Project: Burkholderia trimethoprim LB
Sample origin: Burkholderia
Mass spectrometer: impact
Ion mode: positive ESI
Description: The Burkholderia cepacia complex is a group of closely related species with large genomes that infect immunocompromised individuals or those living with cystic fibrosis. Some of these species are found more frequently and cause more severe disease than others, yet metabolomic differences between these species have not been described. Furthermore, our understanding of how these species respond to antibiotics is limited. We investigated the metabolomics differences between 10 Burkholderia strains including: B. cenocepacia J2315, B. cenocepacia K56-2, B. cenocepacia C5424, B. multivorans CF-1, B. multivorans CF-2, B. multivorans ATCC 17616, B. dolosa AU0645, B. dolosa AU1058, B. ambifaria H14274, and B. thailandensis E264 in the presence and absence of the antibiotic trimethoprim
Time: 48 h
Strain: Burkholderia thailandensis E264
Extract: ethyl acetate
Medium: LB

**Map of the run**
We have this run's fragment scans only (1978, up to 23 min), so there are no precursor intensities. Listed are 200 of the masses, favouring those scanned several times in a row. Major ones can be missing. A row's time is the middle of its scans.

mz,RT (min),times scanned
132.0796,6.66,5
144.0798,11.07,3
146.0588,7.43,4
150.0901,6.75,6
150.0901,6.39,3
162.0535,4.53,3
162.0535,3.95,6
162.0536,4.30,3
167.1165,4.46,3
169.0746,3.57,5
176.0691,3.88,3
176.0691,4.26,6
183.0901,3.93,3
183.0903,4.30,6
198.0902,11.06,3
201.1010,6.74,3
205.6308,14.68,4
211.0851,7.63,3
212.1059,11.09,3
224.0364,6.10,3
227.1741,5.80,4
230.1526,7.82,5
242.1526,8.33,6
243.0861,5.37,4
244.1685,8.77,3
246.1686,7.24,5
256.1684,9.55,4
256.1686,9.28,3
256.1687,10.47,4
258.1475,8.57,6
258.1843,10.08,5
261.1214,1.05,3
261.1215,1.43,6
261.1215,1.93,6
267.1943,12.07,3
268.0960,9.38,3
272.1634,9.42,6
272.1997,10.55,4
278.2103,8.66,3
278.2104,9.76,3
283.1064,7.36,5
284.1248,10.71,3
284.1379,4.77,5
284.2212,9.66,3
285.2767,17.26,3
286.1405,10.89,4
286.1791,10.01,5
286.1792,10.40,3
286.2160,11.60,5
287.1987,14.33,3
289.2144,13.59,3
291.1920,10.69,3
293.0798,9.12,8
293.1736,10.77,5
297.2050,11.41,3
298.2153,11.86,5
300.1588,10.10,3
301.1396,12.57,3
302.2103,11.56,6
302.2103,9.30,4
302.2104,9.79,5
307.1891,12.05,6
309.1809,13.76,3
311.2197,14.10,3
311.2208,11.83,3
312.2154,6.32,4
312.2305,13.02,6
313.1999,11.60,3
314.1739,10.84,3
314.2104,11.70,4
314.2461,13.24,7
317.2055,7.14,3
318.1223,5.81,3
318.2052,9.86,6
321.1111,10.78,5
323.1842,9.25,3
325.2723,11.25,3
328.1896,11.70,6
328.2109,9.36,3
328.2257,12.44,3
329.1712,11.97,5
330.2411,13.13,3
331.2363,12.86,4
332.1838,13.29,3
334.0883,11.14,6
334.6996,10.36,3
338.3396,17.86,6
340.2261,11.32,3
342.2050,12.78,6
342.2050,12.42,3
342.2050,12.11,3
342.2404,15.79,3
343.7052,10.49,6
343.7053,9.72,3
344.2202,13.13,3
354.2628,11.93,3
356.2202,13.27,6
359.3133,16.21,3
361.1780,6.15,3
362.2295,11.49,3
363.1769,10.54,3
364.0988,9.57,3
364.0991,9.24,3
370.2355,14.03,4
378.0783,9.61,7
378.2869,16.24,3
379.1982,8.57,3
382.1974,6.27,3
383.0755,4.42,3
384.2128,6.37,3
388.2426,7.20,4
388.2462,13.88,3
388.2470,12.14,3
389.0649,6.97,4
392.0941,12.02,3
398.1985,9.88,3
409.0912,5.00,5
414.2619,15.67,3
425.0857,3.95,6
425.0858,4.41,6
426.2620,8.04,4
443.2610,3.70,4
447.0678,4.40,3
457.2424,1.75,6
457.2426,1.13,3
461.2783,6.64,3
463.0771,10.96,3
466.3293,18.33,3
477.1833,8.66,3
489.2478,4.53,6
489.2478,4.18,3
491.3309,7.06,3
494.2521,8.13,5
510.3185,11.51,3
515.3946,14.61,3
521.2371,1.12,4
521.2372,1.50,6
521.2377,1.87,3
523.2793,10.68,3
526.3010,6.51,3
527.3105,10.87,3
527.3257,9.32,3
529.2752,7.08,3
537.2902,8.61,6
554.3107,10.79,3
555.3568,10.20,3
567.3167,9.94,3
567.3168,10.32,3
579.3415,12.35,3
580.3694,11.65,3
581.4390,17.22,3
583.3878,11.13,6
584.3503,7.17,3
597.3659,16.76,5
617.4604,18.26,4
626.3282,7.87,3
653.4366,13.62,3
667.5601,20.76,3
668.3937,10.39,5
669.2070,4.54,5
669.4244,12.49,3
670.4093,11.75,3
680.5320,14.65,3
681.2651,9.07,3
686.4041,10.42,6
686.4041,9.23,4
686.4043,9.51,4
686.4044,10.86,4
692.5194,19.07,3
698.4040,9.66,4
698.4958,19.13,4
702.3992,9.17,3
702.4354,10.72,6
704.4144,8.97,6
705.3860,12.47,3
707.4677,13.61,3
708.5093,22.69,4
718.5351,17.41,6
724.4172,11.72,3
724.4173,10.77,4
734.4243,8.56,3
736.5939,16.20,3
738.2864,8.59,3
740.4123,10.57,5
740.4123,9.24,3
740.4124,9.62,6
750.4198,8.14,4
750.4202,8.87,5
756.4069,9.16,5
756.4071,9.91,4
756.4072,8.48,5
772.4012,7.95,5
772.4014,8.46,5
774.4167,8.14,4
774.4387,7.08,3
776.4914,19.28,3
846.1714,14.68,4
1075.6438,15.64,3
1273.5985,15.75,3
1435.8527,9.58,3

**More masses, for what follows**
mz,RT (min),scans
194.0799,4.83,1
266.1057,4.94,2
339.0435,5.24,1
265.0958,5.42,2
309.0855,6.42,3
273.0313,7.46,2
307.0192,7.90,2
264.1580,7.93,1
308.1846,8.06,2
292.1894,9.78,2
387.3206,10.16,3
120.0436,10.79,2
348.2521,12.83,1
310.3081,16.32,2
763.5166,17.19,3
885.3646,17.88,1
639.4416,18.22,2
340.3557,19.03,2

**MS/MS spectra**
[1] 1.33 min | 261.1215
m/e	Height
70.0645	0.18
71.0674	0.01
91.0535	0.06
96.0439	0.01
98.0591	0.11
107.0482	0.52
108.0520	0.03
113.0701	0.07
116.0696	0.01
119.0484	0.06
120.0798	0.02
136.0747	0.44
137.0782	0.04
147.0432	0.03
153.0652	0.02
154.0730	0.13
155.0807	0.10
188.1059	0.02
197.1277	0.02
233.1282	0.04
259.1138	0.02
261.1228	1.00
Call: Neutral formula C14H16N2O3 ([M+H]+); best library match cyclo(tyrosyl-prolyl), SMILES O=C1C(Cc2ccc(O)cc2)N=C(O)C2CCCN12.
Annotated peaks:
  261.1228 C14H17N2O3+ precursor
  233.1282 C13H17N2O2+
  188.1059 C12H14NO+
  155.0807 C7H11N2O2+ (*C1N=C(O)C2CCCN2C1=O)
  154.0730 C7H10N2O2+•
  153.0652 C7H9N2O2+ (*C1N=C(O)C2CCCN2C1=O)
  147.0432 C9H7O2+
  136.0747 C8H10NO+ tyrosine immonium
  119.0484 C8H7O+
  113.0701 C5H9N2O+
  107.0482 C7H7O+ hydroxybenzyl
  98.0591 C5H8NO+
  91.0535 C7H7+ benzyl/tropylium
  70.0645 C4H8N+ pyrrolinium (proline/pyrrolidine immonium)

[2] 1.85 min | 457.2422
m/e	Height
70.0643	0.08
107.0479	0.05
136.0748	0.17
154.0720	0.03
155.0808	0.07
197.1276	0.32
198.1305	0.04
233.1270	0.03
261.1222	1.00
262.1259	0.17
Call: Tentatively Mabetailiamide, CC(C)C1NC(=O)C2CCCN2C(=O)C(Cc2ccc(O)cc2)NC(=O)C2CCCN2C1=O or a related isomer (C24H32N4O5, [M+H]+). Confidence 0.60.
Annotated peaks:
  261.1222 C14H17N2O3+
  197.1276 C10H17N2O2+
  155.0808 C7H11N2O2+
  136.0748 C8H10NO+
  107.0479 C7H7O+
  70.0643 C4H8N+

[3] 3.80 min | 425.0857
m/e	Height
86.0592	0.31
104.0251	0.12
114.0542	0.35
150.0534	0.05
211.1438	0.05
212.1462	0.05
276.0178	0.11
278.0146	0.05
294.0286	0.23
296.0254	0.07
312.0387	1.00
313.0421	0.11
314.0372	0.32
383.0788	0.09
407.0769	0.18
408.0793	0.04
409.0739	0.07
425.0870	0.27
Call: Tentatively CC(=O)NC(C)C(=O)NC1C2C(=C(O)CC(O)C2O)C(=O)OC1(C)C(Cl)Cl (C16H22Cl2N2O7, [M+H]+). Confidence 0.57.
Chance of each structure for C16H22Cl2N2O7 [M+H]+:
  CC(=O)NC(C)C(=O)NC1C2C(=C(O)CC(O)C2O)C(=O)OC1(C)C(Cl)Cl: 57%
  none of these: 43%
Annotated peaks:
  425.0870 C16H23Cl2N2O7+ precursor
  407.0769 C16H21Cl2N2O6+
  312.0387 C11H16Cl2NO5+
  294.0286 C11H14Cl2NO4+
  276.0178 C11H12Cl2NO3+
  211.1438 C11H19N2O2+
  150.0534 C8H8NO2+
  114.0542 C5H8NO2+
  104.0251 C4H7ClN+
  86.0592 C4H8NO+

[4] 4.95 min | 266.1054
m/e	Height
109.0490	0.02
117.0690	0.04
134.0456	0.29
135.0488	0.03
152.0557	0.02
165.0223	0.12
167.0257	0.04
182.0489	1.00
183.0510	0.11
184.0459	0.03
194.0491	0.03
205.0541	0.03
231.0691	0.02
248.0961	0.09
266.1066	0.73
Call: [M+H]+ of C11H15N5OS, probably CSc1nc(NCC=C(C)CO)c2[nH]cnc2n1. Confidence 0.73. Class: Imidazopyrimidines.
Chance of each structure for C11H15N5OS [M+H]+:
  CSc1nc(NCC=C(C)CO)c2[nH]cnc2n1: 73%
  none of these: 27%
Annotated peaks:
  266.1066 C11H16N5OS+ precursor
  248.0961 C11H14N5S+
  182.0489 C6H8N5S+ (*Nc1nc(SC)nc2nc[nH]c12)
  165.0223 C6H5N4S+ (*c1nc(SC)nc2nc[nH]c12)
  134.0456 C5H4N5+

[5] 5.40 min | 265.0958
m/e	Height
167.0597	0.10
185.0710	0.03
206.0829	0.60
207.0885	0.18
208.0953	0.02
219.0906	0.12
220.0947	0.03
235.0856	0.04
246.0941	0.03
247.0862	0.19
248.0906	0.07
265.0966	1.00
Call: [M+H]+ of C16H12N2O2, probably Perlolyrine, OCc1ccc(-c2nccc3c2[nH]c2ccccc23)o1. Confidence 0.74.
Chance of each structure for C16H12N2O2 [M+H]+:
  Perlolyrine, OCc1ccc(-c2nccc3c2[nH]c2ccccc23)o1: 74%
  none of these: 26%
Annotated peaks:
  265.0966 C16H13N2O2+ precursor
  247.0862 C16H11N2O+
  235.0856 C15H11N2O+
  219.0906 C15H11N2+
  206.0829 C14H10N2+•
  185.0710 C11H9N2O+
  167.0597 C11H7N2+ (*c1nccc2c1[nH]c1ccccc12)

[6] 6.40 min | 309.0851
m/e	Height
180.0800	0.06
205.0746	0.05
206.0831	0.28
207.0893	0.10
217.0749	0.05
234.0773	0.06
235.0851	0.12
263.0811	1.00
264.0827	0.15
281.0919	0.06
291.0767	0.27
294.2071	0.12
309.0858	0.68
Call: [M+H]+ of C17H12N2O4, probably Flazin, O=C(O)c1cc2c([nH]c3ccccc32)c(-c2ccc(CO)o2)n1. Confidence 0.80.
Chance of each structure for C17H12N2O4 [M+H]+:
  Flazin, O=C(O)c1cc2c([nH]c3ccccc32)c(-c2ccc(CO)o2)n1: 80%
  none of these: 20%
Annotated peaks:
  309.0858 C17H13N2O4+ precursor
  291.0767 C17H11N2O3+
  281.0919 C16H13N2O3+
  263.0811 C16H11N2O2+
  235.0851 C15H11N2O+
  217.0749 C15H9N2+
  206.0831 C14H10N2+•
  205.0746 C14H9N2+
  180.0800 C13H10N+

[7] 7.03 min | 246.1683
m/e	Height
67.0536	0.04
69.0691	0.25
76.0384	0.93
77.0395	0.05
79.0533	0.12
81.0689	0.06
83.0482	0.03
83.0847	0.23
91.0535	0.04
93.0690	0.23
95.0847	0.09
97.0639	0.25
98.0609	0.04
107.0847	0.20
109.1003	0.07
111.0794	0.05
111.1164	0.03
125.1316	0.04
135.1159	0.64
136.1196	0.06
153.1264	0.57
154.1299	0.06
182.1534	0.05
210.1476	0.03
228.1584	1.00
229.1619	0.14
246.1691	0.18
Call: Neutral formula C12H23NO4 ([M+H]+); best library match 3-hydroxydecanoyl glycine, SMILES C(C(=O)NCC(=O)O)C(O)CCCCCCC. A positional isomer or stereoisomer could give the same spectrum.
Annotated peaks:
  246.1691 C12H24NO4+ precursor
  228.1584 C12H22NO3+
  210.1476 C12H20NO2+
  182.1534 C11H20NO+
  153.1264 C10H17O+
  135.1159 C10H15+
  125.1316 C9H17+
  111.1164 C8H15+
  111.0794 C7H11O+
  109.1003 C8H13+
  107.0847 C8H11+
  97.0639 C6H9O+
  95.0847 C7H11+
  93.0690 C7H9+
  83.0847 C6H11+
  83.0482 C5H7O+
  81.0689 C6H9+
  79.0533 C6H7+
  76.0384 C2H6NO2+
  69.0691 C5H9+
  67.0536 C5H7+

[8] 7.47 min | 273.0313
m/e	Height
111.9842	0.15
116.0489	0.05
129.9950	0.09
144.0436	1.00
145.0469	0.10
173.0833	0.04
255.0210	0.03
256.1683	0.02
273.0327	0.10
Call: [M+H]+ of C13H8N2O3S, probably Indolokine A5, O=C(O)c1csc(C(=O)c2c[nH]c3ccccc23)n1. Confidence 0.74.
Chance of each structure for C13H8N2O3S [M+H]+:
  Indolokine A5, O=C(O)c1csc(C(=O)c2c[nH]c3ccccc23)n1: 74%
  1H-indole-3-carbonyl 1,3-thiazole-4-carboxylate, O=C(OC(=O)c1c[nH]c2ccccc12)c1cscn1: 3%
  none of these: 23%
Annotated peaks:
  273.0327 C13H9N2O3S+ precursor
  144.0436 C9H6NO+ (*C(=O)c1c[nH]c2ccccc12)
  129.9950 C4H4NO2S+ (*c1nc(C(=O)O)cs1)
  116.0489 C8H6N+ (*c1c[nH]c2ccccc12)
  111.9842 C4H2NOS+

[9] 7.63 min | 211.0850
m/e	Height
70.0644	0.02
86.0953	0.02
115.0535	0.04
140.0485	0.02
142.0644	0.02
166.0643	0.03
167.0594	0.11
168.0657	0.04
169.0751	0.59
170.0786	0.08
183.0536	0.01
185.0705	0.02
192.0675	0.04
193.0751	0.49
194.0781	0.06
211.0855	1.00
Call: Neutral formula C13H10N2O ([M+H]+); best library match 1-acetyl beta carboline, SMILES [nH]1c2ccccc2c2ccnc(C(C)=O)c12. A positional isomer or stereoisomer could give the same spectrum.
Annotated peaks:
  211.0855 C13H11N2O+ precursor
  193.0751 C13H9N2+
  185.0705 C11H9N2O+
  169.0751 C11H9N2+
  167.0594 C11H7N2+
  166.0643 C12H8N+

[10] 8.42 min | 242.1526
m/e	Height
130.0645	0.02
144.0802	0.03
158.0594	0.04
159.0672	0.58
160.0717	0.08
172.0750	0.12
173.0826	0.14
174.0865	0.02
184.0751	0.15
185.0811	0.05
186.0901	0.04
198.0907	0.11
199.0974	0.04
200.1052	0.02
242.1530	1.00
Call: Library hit: 2-(hept-2-en-1-yl)quinolin-4(1H)-one; C16H19NO; [M+H]+; C(C)CCC=CCc1cc(=O)c2ccccc2[nH]1. Isomers are not excluded.
Annotated peaks:
  242.1530 C16H20NO+ precursor
  200.1052 C13H14NO+
  198.0907 C13H12NO+
  186.0901 C12H12NO+ (*C=CCc1cc(=O)c2ccccc2[nH]1)
  184.0751 C12H10NO+ (*C=CCc1cc(=O)c2ccccc2[nH]1)
  173.0826 C11H11NO+•
  172.0750 C11H10NO+
  159.0672 C10H9NO+•
  158.0594 C10H8NO+ (*Cc1cc(=O)c2ccccc2[nH]1)
  144.0802 C10H10N+
  130.0645 C9H8N+

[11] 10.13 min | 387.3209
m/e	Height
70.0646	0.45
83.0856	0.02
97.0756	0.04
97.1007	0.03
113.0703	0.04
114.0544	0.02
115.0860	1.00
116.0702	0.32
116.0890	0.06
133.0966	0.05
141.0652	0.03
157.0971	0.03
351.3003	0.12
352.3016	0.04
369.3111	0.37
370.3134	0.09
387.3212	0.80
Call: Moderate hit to 3-hydroxyhexadecanoyl ornithine, CCCCCCCCCCCCCC(O)CC(=O)NC(CCCN)C(=O)O; C21H42N2O4 as [M+H]+. The formula is firmer than the structure. Ambiguous: (3-hydroxypentadecanoyl)lysine fits too.
Annotated peaks:
  387.3212 C21H43N2O4+ precursor
  369.3111 C21H41N2O3+
  351.3003 C21H39N2O2+
  133.0966 C5H13N2O2+
  116.0702 C5H10NO2+
  115.0860 C5H11N2O+
  114.0544 C5H8NO2+
  113.0703 C5H9N2O+
  97.1007 C7H13+
  83.0856 C6H11+
  70.0646 C4H8N+

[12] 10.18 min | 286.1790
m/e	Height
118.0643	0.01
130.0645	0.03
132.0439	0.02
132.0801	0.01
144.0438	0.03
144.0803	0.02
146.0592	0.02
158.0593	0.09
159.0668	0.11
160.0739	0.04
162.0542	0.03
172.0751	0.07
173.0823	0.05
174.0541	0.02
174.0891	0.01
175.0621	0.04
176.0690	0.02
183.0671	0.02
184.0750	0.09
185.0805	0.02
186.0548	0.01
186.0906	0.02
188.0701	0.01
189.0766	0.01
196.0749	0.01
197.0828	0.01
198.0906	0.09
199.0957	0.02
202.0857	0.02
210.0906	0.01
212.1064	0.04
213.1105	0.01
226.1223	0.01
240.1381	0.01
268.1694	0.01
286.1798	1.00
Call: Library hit: CCCCCC=CCc1c(C)c(O)c2ccccc2[n+]1[O-]; C18H23NO2; [M+H]+.
Annotated peaks:
  286.1798 C18H24NO2+ precursor
  268.1694 C18H22NO+
  240.1381 C16H18NO+
  226.1223 C15H16NO+
  212.1064 C14H14NO+
  202.0857 C12H12NO2+
  198.0906 C13H12NO+
  188.0701 C11H10NO2+ (*Cc1c(C)c(O)c2ccccc2[n+]1[O-])
  186.0906 C12H12NO+
  186.0548 C11H8NO2+
  184.0750 C12H10NO+
  183.0671 C12H9NO+•
  176.0690 C10H10NO2+ (*c1c(C)c(O)c2ccccc2[n+]1[O-])
  175.0621 C10H9NO2+•
  174.0891 C11H12NO+
  174.0541 C10H8NO2+ (*c1c(C)c(O)c2ccccc2[n+]1[O-])
  173.0823 C11H11NO+•
  172.0751 C11H10NO+
  162.0542 C9H8NO2+
  160.0739 C10H10NO+
  159.0668 C10H9NO+•
  158.0593 C10H8NO+
  146.0592 C9H8NO+
  144.0803 C10H10N+
  144.0438 C9H6NO+
  132.0801 C9H10N+
  132.0439 C8H6NO+
  130.0645 C9H8N+
  118.0643 C8H8N+

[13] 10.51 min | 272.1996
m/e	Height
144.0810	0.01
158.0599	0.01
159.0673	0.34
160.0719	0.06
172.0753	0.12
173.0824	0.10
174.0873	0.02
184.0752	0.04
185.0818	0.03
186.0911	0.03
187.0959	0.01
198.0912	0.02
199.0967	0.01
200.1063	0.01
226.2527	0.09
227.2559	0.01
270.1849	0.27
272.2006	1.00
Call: Likely 2-Nonylquinolin-4(1h)-One, CCCCCCCCCc1cc(=O)c2ccccc2[nH]1 or a close isomer (C18H25NO, [M+H]+). Confidence 0.81.
Chance of each structure for C18H25NO [M+H]+:
  2-Nonylquinolin-4(1h)-One, CCCCCCCCCc1cc(=O)c2ccccc2[nH]1: 32%
  3-methyl-2-octyl-1H-quinolin-4-one, CCCCCCCCc1[nH]c2ccccc2c(=O)c1C: 4%
  none of these: 64%
Annotated peaks:
  272.2006 C18H26NO+ precursor
  186.0911 C12H12NO+
  173.0824 C11H11NO+•
  172.0753 C11H10NO+
  159.0673 C10H9NO+•

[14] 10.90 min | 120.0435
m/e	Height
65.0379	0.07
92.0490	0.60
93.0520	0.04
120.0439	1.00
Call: Likely 2-Aminobenzoic acid, Nc1ccccc1C(=O)O or a close isomer (C7H7NO2, [M+H-H2O]+). Confidence 0.74.
Chance of each structure for C7H7NO2 [M+H-H2O]+:
  2-Aminobenzoic acid, Nc1ccccc1C(=O)O: 47%
  none of these: 53%
Annotated peaks:
  120.0439 C7H6NO+ precursor
  92.0490 C6H6N+
  65.0379 C5H5+

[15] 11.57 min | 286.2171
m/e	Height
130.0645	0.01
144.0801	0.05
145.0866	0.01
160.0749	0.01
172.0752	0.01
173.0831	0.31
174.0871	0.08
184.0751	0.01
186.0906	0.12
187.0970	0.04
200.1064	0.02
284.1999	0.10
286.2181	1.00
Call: Putatively HMNQ (C19H27NO, [M+H]+): C(CCCCCCC)Cc1[nH]c2ccccc2c(=O)c1C No standard was run, so an isomer is possible.
Annotated peaks:
  286.2181 C19H28NO+ precursor
  200.1064 C13H14NO+ (*CCCc1[nH]c2ccccc2c(=O)c1C)
  187.0970 C12H13NO+•
  186.0906 C12H12NO+ (*CCc1[nH]c2ccccc2c(=O)c1C)
  173.0831 C11H11NO+•
  172.0752 C11H10NO+ (*Cc1[nH]c2ccccc2c(=O)c1C)
  160.0749 C10H10NO+ (*c1[nH]c2ccccc2c(=O)c1C)
  144.0801 C10H10N+
  130.0645 C9H8N+

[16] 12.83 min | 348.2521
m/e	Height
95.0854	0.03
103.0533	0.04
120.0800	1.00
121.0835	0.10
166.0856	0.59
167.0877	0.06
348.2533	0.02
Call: N-Dodecanoylphenylalanine, C21H33NO3, [M+H]+, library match (level 2). SMILES C(=O)(CCCCCCCCCCC)NC(Cc1ccccc1)C(=O)O Chain, branch and double-bond positions are not determined.
Annotated peaks:
  348.2533 C21H34NO3+ precursor
  166.0856 C9H12NO2+
  120.0800 C8H10N+
  103.0533 C8H7+
  95.0854 C7H11+

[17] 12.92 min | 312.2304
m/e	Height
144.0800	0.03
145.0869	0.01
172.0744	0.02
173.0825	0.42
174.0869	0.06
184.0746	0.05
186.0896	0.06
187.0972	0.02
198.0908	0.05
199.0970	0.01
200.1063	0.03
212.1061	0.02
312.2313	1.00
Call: Level 2: C21H29NO | [M+H]+ | CCCCCCCCC=CCc1[nH]c2ccccc2c(=O)c1C Chain isomers are possible.
Annotated peaks:
  312.2313 C21H30NO+ precursor
  212.1061 C14H14NO+
  200.1063 C13H14NO+
  198.0908 C13H12NO+
  186.0896 C12H12NO+
  173.0825 C11H11NO+•
  172.0744 C11H10NO+
  144.0800 C10H10N+

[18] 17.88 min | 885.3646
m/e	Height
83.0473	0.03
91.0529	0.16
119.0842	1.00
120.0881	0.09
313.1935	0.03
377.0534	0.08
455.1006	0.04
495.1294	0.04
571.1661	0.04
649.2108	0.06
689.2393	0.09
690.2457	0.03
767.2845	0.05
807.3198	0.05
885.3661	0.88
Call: Tentatively CC(C)(c1ccccc1)c1ccc(OP2(=O)OCC3(CO2)COP(=O)(Oc2ccc(C(C)(C)c4ccccc4)cc2C(C)(C)c2ccccc2)OC3)c(C(C)(C)c2ccccc2)c1 (C53H58O8P2, [M+H]+). A better scan would help confirm this. Confidence 0.52.
Chance of each structure for C53H58O8P2 [M+H]+:
  CC(C)(c1ccccc1)c1ccc(OP2(=O)OCC3(CO2)COP(=O)(Oc2ccc(C(C)(C)c4ccccc4)cc2C(C)(C)c2ccccc2)OC3)c(C(C)(C)c2ccccc2)c1: 52%
  none of these: 48%
Annotated peaks:
  885.3661 C53H59O8P2+ precursor
  807.3198 C47H53O8P2+
  571.1661 C36H28O5P+
  119.0842 C9H11+
  91.0529 C7H7+

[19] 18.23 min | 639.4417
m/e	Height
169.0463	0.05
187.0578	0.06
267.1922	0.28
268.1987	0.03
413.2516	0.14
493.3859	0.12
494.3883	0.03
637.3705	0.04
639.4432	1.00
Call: Tentatively CCCCCCCCCCCC(CC(=O)O)OC(=O)CC(CCCCCCCCCCC)OC1OC(C)C(O)C(O)C1O or a related isomer (C34H64O9, [M+Na]+). Confidence 0.60.
Annotated peaks:
  639.4432 C34H64NaO9+ precursor
  169.0463 C6H10NaO4+

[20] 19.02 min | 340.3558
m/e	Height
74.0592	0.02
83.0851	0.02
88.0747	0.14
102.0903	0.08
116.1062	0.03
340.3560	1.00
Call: Tentatively Docosanamide, CCCCCCCCCCCCCCCCCCCCCC(N)=O or a related isomer (C22H45NO, [M+H]+). Confidence 0.69.
Annotated peaks:
  340.3560 C22H46NO+ precursor
  116.1062 C6H14NO+
  102.0903 C5H12NO+
  88.0747 C4H10NO+
  83.0851 C6H11+
  74.0592 C3H8NO+

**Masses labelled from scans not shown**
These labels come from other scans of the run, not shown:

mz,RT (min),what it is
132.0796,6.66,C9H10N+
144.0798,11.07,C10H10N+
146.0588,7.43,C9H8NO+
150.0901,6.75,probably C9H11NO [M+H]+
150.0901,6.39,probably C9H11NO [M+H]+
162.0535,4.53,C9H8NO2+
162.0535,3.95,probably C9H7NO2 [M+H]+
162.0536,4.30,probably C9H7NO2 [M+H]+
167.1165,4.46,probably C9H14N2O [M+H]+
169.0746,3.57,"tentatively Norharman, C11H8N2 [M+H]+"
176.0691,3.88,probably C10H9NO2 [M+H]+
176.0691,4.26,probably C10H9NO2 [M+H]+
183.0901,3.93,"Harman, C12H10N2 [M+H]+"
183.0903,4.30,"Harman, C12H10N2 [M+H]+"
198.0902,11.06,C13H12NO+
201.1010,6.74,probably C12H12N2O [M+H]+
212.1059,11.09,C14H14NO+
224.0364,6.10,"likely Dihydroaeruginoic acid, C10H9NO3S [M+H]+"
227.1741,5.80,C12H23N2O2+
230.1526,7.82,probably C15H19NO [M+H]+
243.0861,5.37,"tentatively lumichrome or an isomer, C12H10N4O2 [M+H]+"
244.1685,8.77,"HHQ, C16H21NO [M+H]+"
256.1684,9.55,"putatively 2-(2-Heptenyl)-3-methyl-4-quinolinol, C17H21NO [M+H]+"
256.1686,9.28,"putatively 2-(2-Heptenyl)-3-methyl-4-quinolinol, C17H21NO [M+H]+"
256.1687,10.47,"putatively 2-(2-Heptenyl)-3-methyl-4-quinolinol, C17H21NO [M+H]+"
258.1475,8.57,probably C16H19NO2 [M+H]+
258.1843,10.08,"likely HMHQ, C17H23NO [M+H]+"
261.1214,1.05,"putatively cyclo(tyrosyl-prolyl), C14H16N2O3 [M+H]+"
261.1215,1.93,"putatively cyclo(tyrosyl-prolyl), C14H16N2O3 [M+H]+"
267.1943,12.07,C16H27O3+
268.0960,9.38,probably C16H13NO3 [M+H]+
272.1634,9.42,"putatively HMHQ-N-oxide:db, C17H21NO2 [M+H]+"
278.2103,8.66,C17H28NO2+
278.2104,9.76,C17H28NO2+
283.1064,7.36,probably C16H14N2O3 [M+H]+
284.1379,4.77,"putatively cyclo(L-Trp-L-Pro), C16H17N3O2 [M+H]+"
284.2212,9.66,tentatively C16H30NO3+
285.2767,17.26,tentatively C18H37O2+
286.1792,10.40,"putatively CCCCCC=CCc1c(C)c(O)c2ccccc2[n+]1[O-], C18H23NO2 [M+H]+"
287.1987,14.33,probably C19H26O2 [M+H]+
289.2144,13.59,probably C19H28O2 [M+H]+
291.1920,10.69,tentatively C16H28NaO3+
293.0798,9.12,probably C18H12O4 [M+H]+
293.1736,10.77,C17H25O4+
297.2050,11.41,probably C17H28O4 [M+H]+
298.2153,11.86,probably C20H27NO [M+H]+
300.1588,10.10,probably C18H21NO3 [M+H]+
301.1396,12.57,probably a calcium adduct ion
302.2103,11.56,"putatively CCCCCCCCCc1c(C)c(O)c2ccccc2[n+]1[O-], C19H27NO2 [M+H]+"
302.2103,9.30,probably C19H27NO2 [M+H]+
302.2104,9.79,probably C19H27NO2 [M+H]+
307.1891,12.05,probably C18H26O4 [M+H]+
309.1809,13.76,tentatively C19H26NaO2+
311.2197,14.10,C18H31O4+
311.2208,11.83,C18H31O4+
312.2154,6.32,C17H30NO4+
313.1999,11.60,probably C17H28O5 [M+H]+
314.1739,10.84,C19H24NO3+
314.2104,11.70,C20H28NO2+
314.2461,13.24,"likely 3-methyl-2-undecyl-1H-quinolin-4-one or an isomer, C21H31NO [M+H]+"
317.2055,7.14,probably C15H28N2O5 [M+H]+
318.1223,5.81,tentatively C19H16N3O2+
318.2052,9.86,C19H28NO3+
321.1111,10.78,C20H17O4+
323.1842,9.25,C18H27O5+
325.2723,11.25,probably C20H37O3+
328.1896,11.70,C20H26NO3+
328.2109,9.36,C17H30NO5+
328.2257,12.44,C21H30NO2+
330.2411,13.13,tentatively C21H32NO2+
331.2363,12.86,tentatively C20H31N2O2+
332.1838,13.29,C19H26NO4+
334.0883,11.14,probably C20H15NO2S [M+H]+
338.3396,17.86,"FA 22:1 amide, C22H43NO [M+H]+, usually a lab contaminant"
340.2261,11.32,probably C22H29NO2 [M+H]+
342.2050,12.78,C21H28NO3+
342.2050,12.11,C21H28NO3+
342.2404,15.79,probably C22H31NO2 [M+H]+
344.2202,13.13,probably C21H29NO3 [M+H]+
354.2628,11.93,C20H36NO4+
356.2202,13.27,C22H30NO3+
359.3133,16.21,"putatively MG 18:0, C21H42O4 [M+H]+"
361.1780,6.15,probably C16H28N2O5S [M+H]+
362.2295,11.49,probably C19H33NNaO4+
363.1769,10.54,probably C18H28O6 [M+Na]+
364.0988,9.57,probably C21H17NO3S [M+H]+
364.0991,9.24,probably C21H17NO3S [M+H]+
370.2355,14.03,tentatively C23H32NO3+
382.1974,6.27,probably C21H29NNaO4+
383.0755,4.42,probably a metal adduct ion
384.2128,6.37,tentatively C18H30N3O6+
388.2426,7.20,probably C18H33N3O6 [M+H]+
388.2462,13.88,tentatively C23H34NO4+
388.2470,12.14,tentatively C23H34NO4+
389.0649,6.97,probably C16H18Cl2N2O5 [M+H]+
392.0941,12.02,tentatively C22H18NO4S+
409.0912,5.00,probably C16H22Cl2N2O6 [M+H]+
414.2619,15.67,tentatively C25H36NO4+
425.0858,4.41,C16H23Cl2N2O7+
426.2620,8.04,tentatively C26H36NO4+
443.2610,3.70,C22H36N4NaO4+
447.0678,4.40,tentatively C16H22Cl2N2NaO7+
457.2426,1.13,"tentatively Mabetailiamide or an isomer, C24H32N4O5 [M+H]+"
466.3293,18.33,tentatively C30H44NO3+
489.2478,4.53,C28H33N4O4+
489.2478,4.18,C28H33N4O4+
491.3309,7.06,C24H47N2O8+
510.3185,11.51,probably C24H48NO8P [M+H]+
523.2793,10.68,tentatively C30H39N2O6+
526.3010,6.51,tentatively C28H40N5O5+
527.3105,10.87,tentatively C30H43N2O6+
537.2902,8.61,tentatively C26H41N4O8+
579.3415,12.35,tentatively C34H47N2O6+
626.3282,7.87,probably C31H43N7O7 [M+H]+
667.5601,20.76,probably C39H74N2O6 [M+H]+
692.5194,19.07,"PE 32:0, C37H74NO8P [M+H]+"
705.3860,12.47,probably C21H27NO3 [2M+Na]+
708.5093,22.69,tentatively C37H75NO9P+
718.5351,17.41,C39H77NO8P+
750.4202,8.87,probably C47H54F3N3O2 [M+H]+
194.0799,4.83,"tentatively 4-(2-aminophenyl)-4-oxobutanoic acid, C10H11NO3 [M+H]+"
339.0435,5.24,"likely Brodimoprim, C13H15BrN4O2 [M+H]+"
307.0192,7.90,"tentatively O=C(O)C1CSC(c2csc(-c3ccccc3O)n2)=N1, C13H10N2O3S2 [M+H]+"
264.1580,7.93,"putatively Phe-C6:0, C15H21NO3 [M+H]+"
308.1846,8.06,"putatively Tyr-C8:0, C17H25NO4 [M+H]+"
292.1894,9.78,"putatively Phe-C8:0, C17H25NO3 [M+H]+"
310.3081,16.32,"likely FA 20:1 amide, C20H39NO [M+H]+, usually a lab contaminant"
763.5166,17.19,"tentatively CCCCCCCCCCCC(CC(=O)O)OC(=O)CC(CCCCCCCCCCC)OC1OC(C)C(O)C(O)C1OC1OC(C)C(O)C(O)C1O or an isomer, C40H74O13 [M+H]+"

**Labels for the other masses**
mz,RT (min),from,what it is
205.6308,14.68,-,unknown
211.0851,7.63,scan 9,"putatively 1-acetyl beta carboline, C13H10N2O [M+H]+"
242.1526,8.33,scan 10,"putatively 2-(hept-2-en-1-yl)quinolin-4(1H)-one, C16H19NO [M+H]+"
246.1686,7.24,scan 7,"putatively 3-hydroxydecanoyl glycine, C12H23NO4 [M+H]+"
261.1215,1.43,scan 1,"putatively cyclo(tyrosyl-prolyl), C14H16N2O3 [M+H]+"
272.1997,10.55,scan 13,"likely 2-Nonylquinolin-4(1h)-One or an isomer, C18H25NO [M+H]+"
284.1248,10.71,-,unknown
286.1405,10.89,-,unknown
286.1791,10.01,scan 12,"putatively CCCCCC=CCc1c(C)c(O)c2ccccc2[n+]1[O-], C18H23NO2 [M+H]+"
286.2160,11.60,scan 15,"putatively HMNQ, C19H27NO [M+H]+"
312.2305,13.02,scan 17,"putatively CCCCCCCCC=CCc1[nH]c2ccccc2c(=O)c1C or an isomer, C21H29NO [M+H]+"
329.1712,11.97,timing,probably [M+Na]+ of the molecule that gives 307.1891 (C18H26O4)
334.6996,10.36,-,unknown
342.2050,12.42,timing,probably [M+H]+ of the molecule that gives 705.3860 (C21H27NO3)
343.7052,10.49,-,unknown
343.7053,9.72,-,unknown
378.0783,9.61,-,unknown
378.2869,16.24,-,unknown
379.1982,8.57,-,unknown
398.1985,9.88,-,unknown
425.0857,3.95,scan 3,"tentatively CC(=O)NC(C)C(=O)NC1C2C(=C(O)CC(O)C2O)C(=O)OC1(C)C(Cl)Cl, C16H22Cl2N2O7 [M+H]+"
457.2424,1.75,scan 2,"tentatively Mabetailiamide or an isomer, C24H32N4O5 [M+H]+"
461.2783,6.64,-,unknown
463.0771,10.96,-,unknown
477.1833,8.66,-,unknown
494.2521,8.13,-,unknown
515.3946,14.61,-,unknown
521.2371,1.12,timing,probably [2M+H]+ of the molecule that gives 261.1214 (putatively cyclo(tyrosyl-prolyl))
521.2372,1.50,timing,probably [2M+H]+ of the molecule that gives 261.1215 (putatively cyclo(tyrosyl-prolyl))
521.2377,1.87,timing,probably [2M+H]+ of the molecule that gives 261.1215 (putatively cyclo(tyrosyl-prolyl))
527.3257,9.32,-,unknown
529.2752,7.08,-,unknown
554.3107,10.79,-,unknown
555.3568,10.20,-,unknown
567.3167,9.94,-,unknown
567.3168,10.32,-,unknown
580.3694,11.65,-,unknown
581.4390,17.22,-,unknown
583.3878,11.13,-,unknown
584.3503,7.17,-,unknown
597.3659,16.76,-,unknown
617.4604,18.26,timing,probably [M+H]+ of the molecule that gives 639.4416 (C34H64O9)
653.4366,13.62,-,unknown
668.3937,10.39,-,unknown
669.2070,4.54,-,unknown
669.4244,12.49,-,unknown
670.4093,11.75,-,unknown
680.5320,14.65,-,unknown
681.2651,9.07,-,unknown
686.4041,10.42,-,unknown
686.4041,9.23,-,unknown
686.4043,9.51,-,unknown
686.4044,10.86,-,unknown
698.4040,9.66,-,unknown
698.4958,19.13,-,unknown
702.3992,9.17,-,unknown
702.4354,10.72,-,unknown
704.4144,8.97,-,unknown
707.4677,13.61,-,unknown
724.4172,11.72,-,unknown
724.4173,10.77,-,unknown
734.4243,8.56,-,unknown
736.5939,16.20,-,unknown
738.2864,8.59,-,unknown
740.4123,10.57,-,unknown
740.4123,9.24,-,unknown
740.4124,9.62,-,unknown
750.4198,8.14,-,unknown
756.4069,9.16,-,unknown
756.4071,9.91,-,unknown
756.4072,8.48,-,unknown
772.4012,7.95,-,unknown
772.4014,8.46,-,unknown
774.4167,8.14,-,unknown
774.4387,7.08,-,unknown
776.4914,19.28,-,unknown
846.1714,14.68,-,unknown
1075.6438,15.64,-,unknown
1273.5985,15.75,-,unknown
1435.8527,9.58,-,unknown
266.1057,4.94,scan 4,"likely CSc1nc(NCC=C(C)CO)c2[nH]cnc2n1, C11H15N5OS [M+H]+"
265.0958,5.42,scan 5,"likely Perlolyrine, C16H12N2O2 [M+H]+"
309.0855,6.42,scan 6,"likely Flazin, C17H12N2O4 [M+H]+"
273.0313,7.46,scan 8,"likely Indolokine A5, C13H8N2O3S [M+H]+"
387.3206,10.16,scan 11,"tentatively 3-hydroxyhexadecanoyl ornithine or an isomer, C21H42N2O4 [M+H]+"
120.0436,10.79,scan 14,"likely 2-Aminobenzoic acid or an isomer, C7H7NO2 [M+H-H2O]+"
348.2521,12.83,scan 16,"putatively N-Dodecanoylphenylalanine or an isomer, C21H33NO3 [M+H]+"
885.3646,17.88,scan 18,"tentatively CC(C)(c1ccccc1)c1ccc(OP2(=O)OCC3(CO2)COP(=O)(Oc2ccc(C(C)(C)c4ccccc4)cc2C(C)(C)c2ccccc2)OC3)c(C(C)(C)c2ccccc2)c1, C53H58O8P2 [M+H]+, usually a lab contaminant"
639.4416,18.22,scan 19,"tentatively CCCCCCCCCCCC(CC(=O)O)OC(=O)CC(CCCCCCCCCCC)OC1OC(C)C(O)C(O)C1O or an isomer, C34H64O9 [M+Na]+"
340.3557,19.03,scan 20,"tentatively Docosanamide or an isomer, C22H45NO [M+H]+, usually a lab contaminant"

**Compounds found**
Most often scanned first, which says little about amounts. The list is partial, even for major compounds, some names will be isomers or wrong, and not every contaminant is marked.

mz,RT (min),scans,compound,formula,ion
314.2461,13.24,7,likely 3-methyl-2-undecyl-1H-quinolin-4-one or an isomer,C21H31NO,[M+H]+
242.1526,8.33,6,putatively 2-(hept-2-en-1-yl)quinolin-4(1H)-one,C16H19NO,[M+H]+
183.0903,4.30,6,Harman,C12H10N2,[M+H]+
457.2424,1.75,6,tentatively Mabetailiamide or an isomer,C24H32N4O5,[M+H]+
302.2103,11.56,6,putatively CCCCCCCCCc1c(C)c(O)c2ccccc2[n+]1[O-],C19H27NO2,[M+H]+
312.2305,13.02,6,putatively CCCCCCCCC=CCc1[nH]c2ccccc2c(=O)c1C or an isomer,C21H29NO,[M+H]+
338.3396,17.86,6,"FA 22:1 amide, usually a lab contaminant",C22H43NO,[M+H]+
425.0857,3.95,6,tentatively CC(=O)NC(C)C(=O)NC1C2C(=C(O)CC(O)C2O)C(=O)OC1(C)C(Cl)Cl,C16H22Cl2N2O7,[M+H]+
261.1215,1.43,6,putatively cyclo(tyrosyl-prolyl),C14H16N2O3,[M+H]+
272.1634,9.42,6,putatively HMHQ-N-oxide:db,C17H21NO2,[M+H]+
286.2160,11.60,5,putatively HMNQ,C19H27NO,[M+H]+
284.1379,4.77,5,putatively cyclo(L-Trp-L-Pro),C16H17N3O2,[M+H]+
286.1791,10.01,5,putatively CCCCCC=CCc1c(C)c(O)c2ccccc2[n+]1[O-],C18H23NO2,[M+H]+
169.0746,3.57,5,tentatively Norharman,C11H8N2,[M+H]+
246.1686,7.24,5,putatively 3-hydroxydecanoyl glycine,C12H23NO4,[M+H]+
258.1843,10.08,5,likely HMHQ,C17H23NO,[M+H]+
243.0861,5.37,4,tentatively lumichrome or an isomer,C12H10N4O2,[M+H]+
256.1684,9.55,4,putatively 2-(2-Heptenyl)-3-methyl-4-quinolinol,C17H21NO,[M+H]+
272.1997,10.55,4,likely 2-Nonylquinolin-4(1h)-One or an isomer,C18H25NO,[M+H]+
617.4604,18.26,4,tentatively CCCCCCCCCCCC(CC(=O)O)OC(=O)CC(CCCCCCCCCCC)OC1OC(C)C(O)C(O)C1O or an isomer,C34H64O9,probably [M+H]+
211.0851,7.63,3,putatively 1-acetyl beta carboline,C13H10N2O,[M+H]+
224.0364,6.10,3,likely Dihydroaeruginoic acid,C10H9NO3S,[M+H]+
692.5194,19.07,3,PE 32:0,C37H74NO8P,[M+H]+
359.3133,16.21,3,putatively MG 18:0,C21H42O4,[M+H]+
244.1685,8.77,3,HHQ,C16H21NO,[M+H]+
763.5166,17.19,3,tentatively CCCCCCCCCCCC(CC(=O)O)OC(=O)CC(CCCCCCCCCCC)OC1OC(C)C(O)C(O)C1OC1OC(C)C(O)C(O)C1O or an isomer,C40H74O13,[M+H]+
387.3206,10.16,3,tentatively 3-hydroxyhexadecanoyl ornithine or an isomer,C21H42N2O4,[M+H]+
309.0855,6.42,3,likely Flazin,C17H12N2O4,[M+H]+
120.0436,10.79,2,likely 2-Aminobenzoic acid or an isomer,C7H7NO2,[M+H-H2O]+
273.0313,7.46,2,likely Indolokine A5,C13H8N2O3S,[M+H]+
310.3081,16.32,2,"likely FA 20:1 amide, usually a lab contaminant",C20H39NO,[M+H]+
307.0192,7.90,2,tentatively O=C(O)C1CSC(c2csc(-c3ccccc3O)n2)=N1,C13H10N2O3S2,[M+H]+
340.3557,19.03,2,"tentatively Docosanamide or an isomer, usually a lab contaminant",C22H45NO,[M+H]+
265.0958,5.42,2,likely Perlolyrine,C16H12N2O2,[M+H]+
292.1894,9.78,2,putatively Phe-C8:0,C17H25NO3,[M+H]+
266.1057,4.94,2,likely CSc1nc(NCC=C(C)CO)c2[nH]cnc2n1,C11H15N5OS,[M+H]+
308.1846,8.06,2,putatively Tyr-C8:0,C17H25NO4,[M+H]+
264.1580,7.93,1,putatively Phe-C6:0,C15H21NO3,[M+H]+
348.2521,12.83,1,putatively N-Dodecanoylphenylalanine or an isomer,C21H33NO3,[M+H]+
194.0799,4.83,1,tentatively 4-(2-aminophenyl)-4-oxobutanoic acid,C10H11NO3,[M+H]+
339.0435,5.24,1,likely Brodimoprim,C13H15BrN4O2,[M+H]+
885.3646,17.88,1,"tentatively CC(C)(c1ccccc1)c1ccc(OP2(=O)OCC3(CO2)COP(=O)(Oc2ccc(C(C)(C)c4ccccc4)cc2C(C)(C)c2ccccc2)OC3)c(C(C)(C)c2ccccc2)c1, usually a lab contaminant",C53H58O8P2,[M+H]+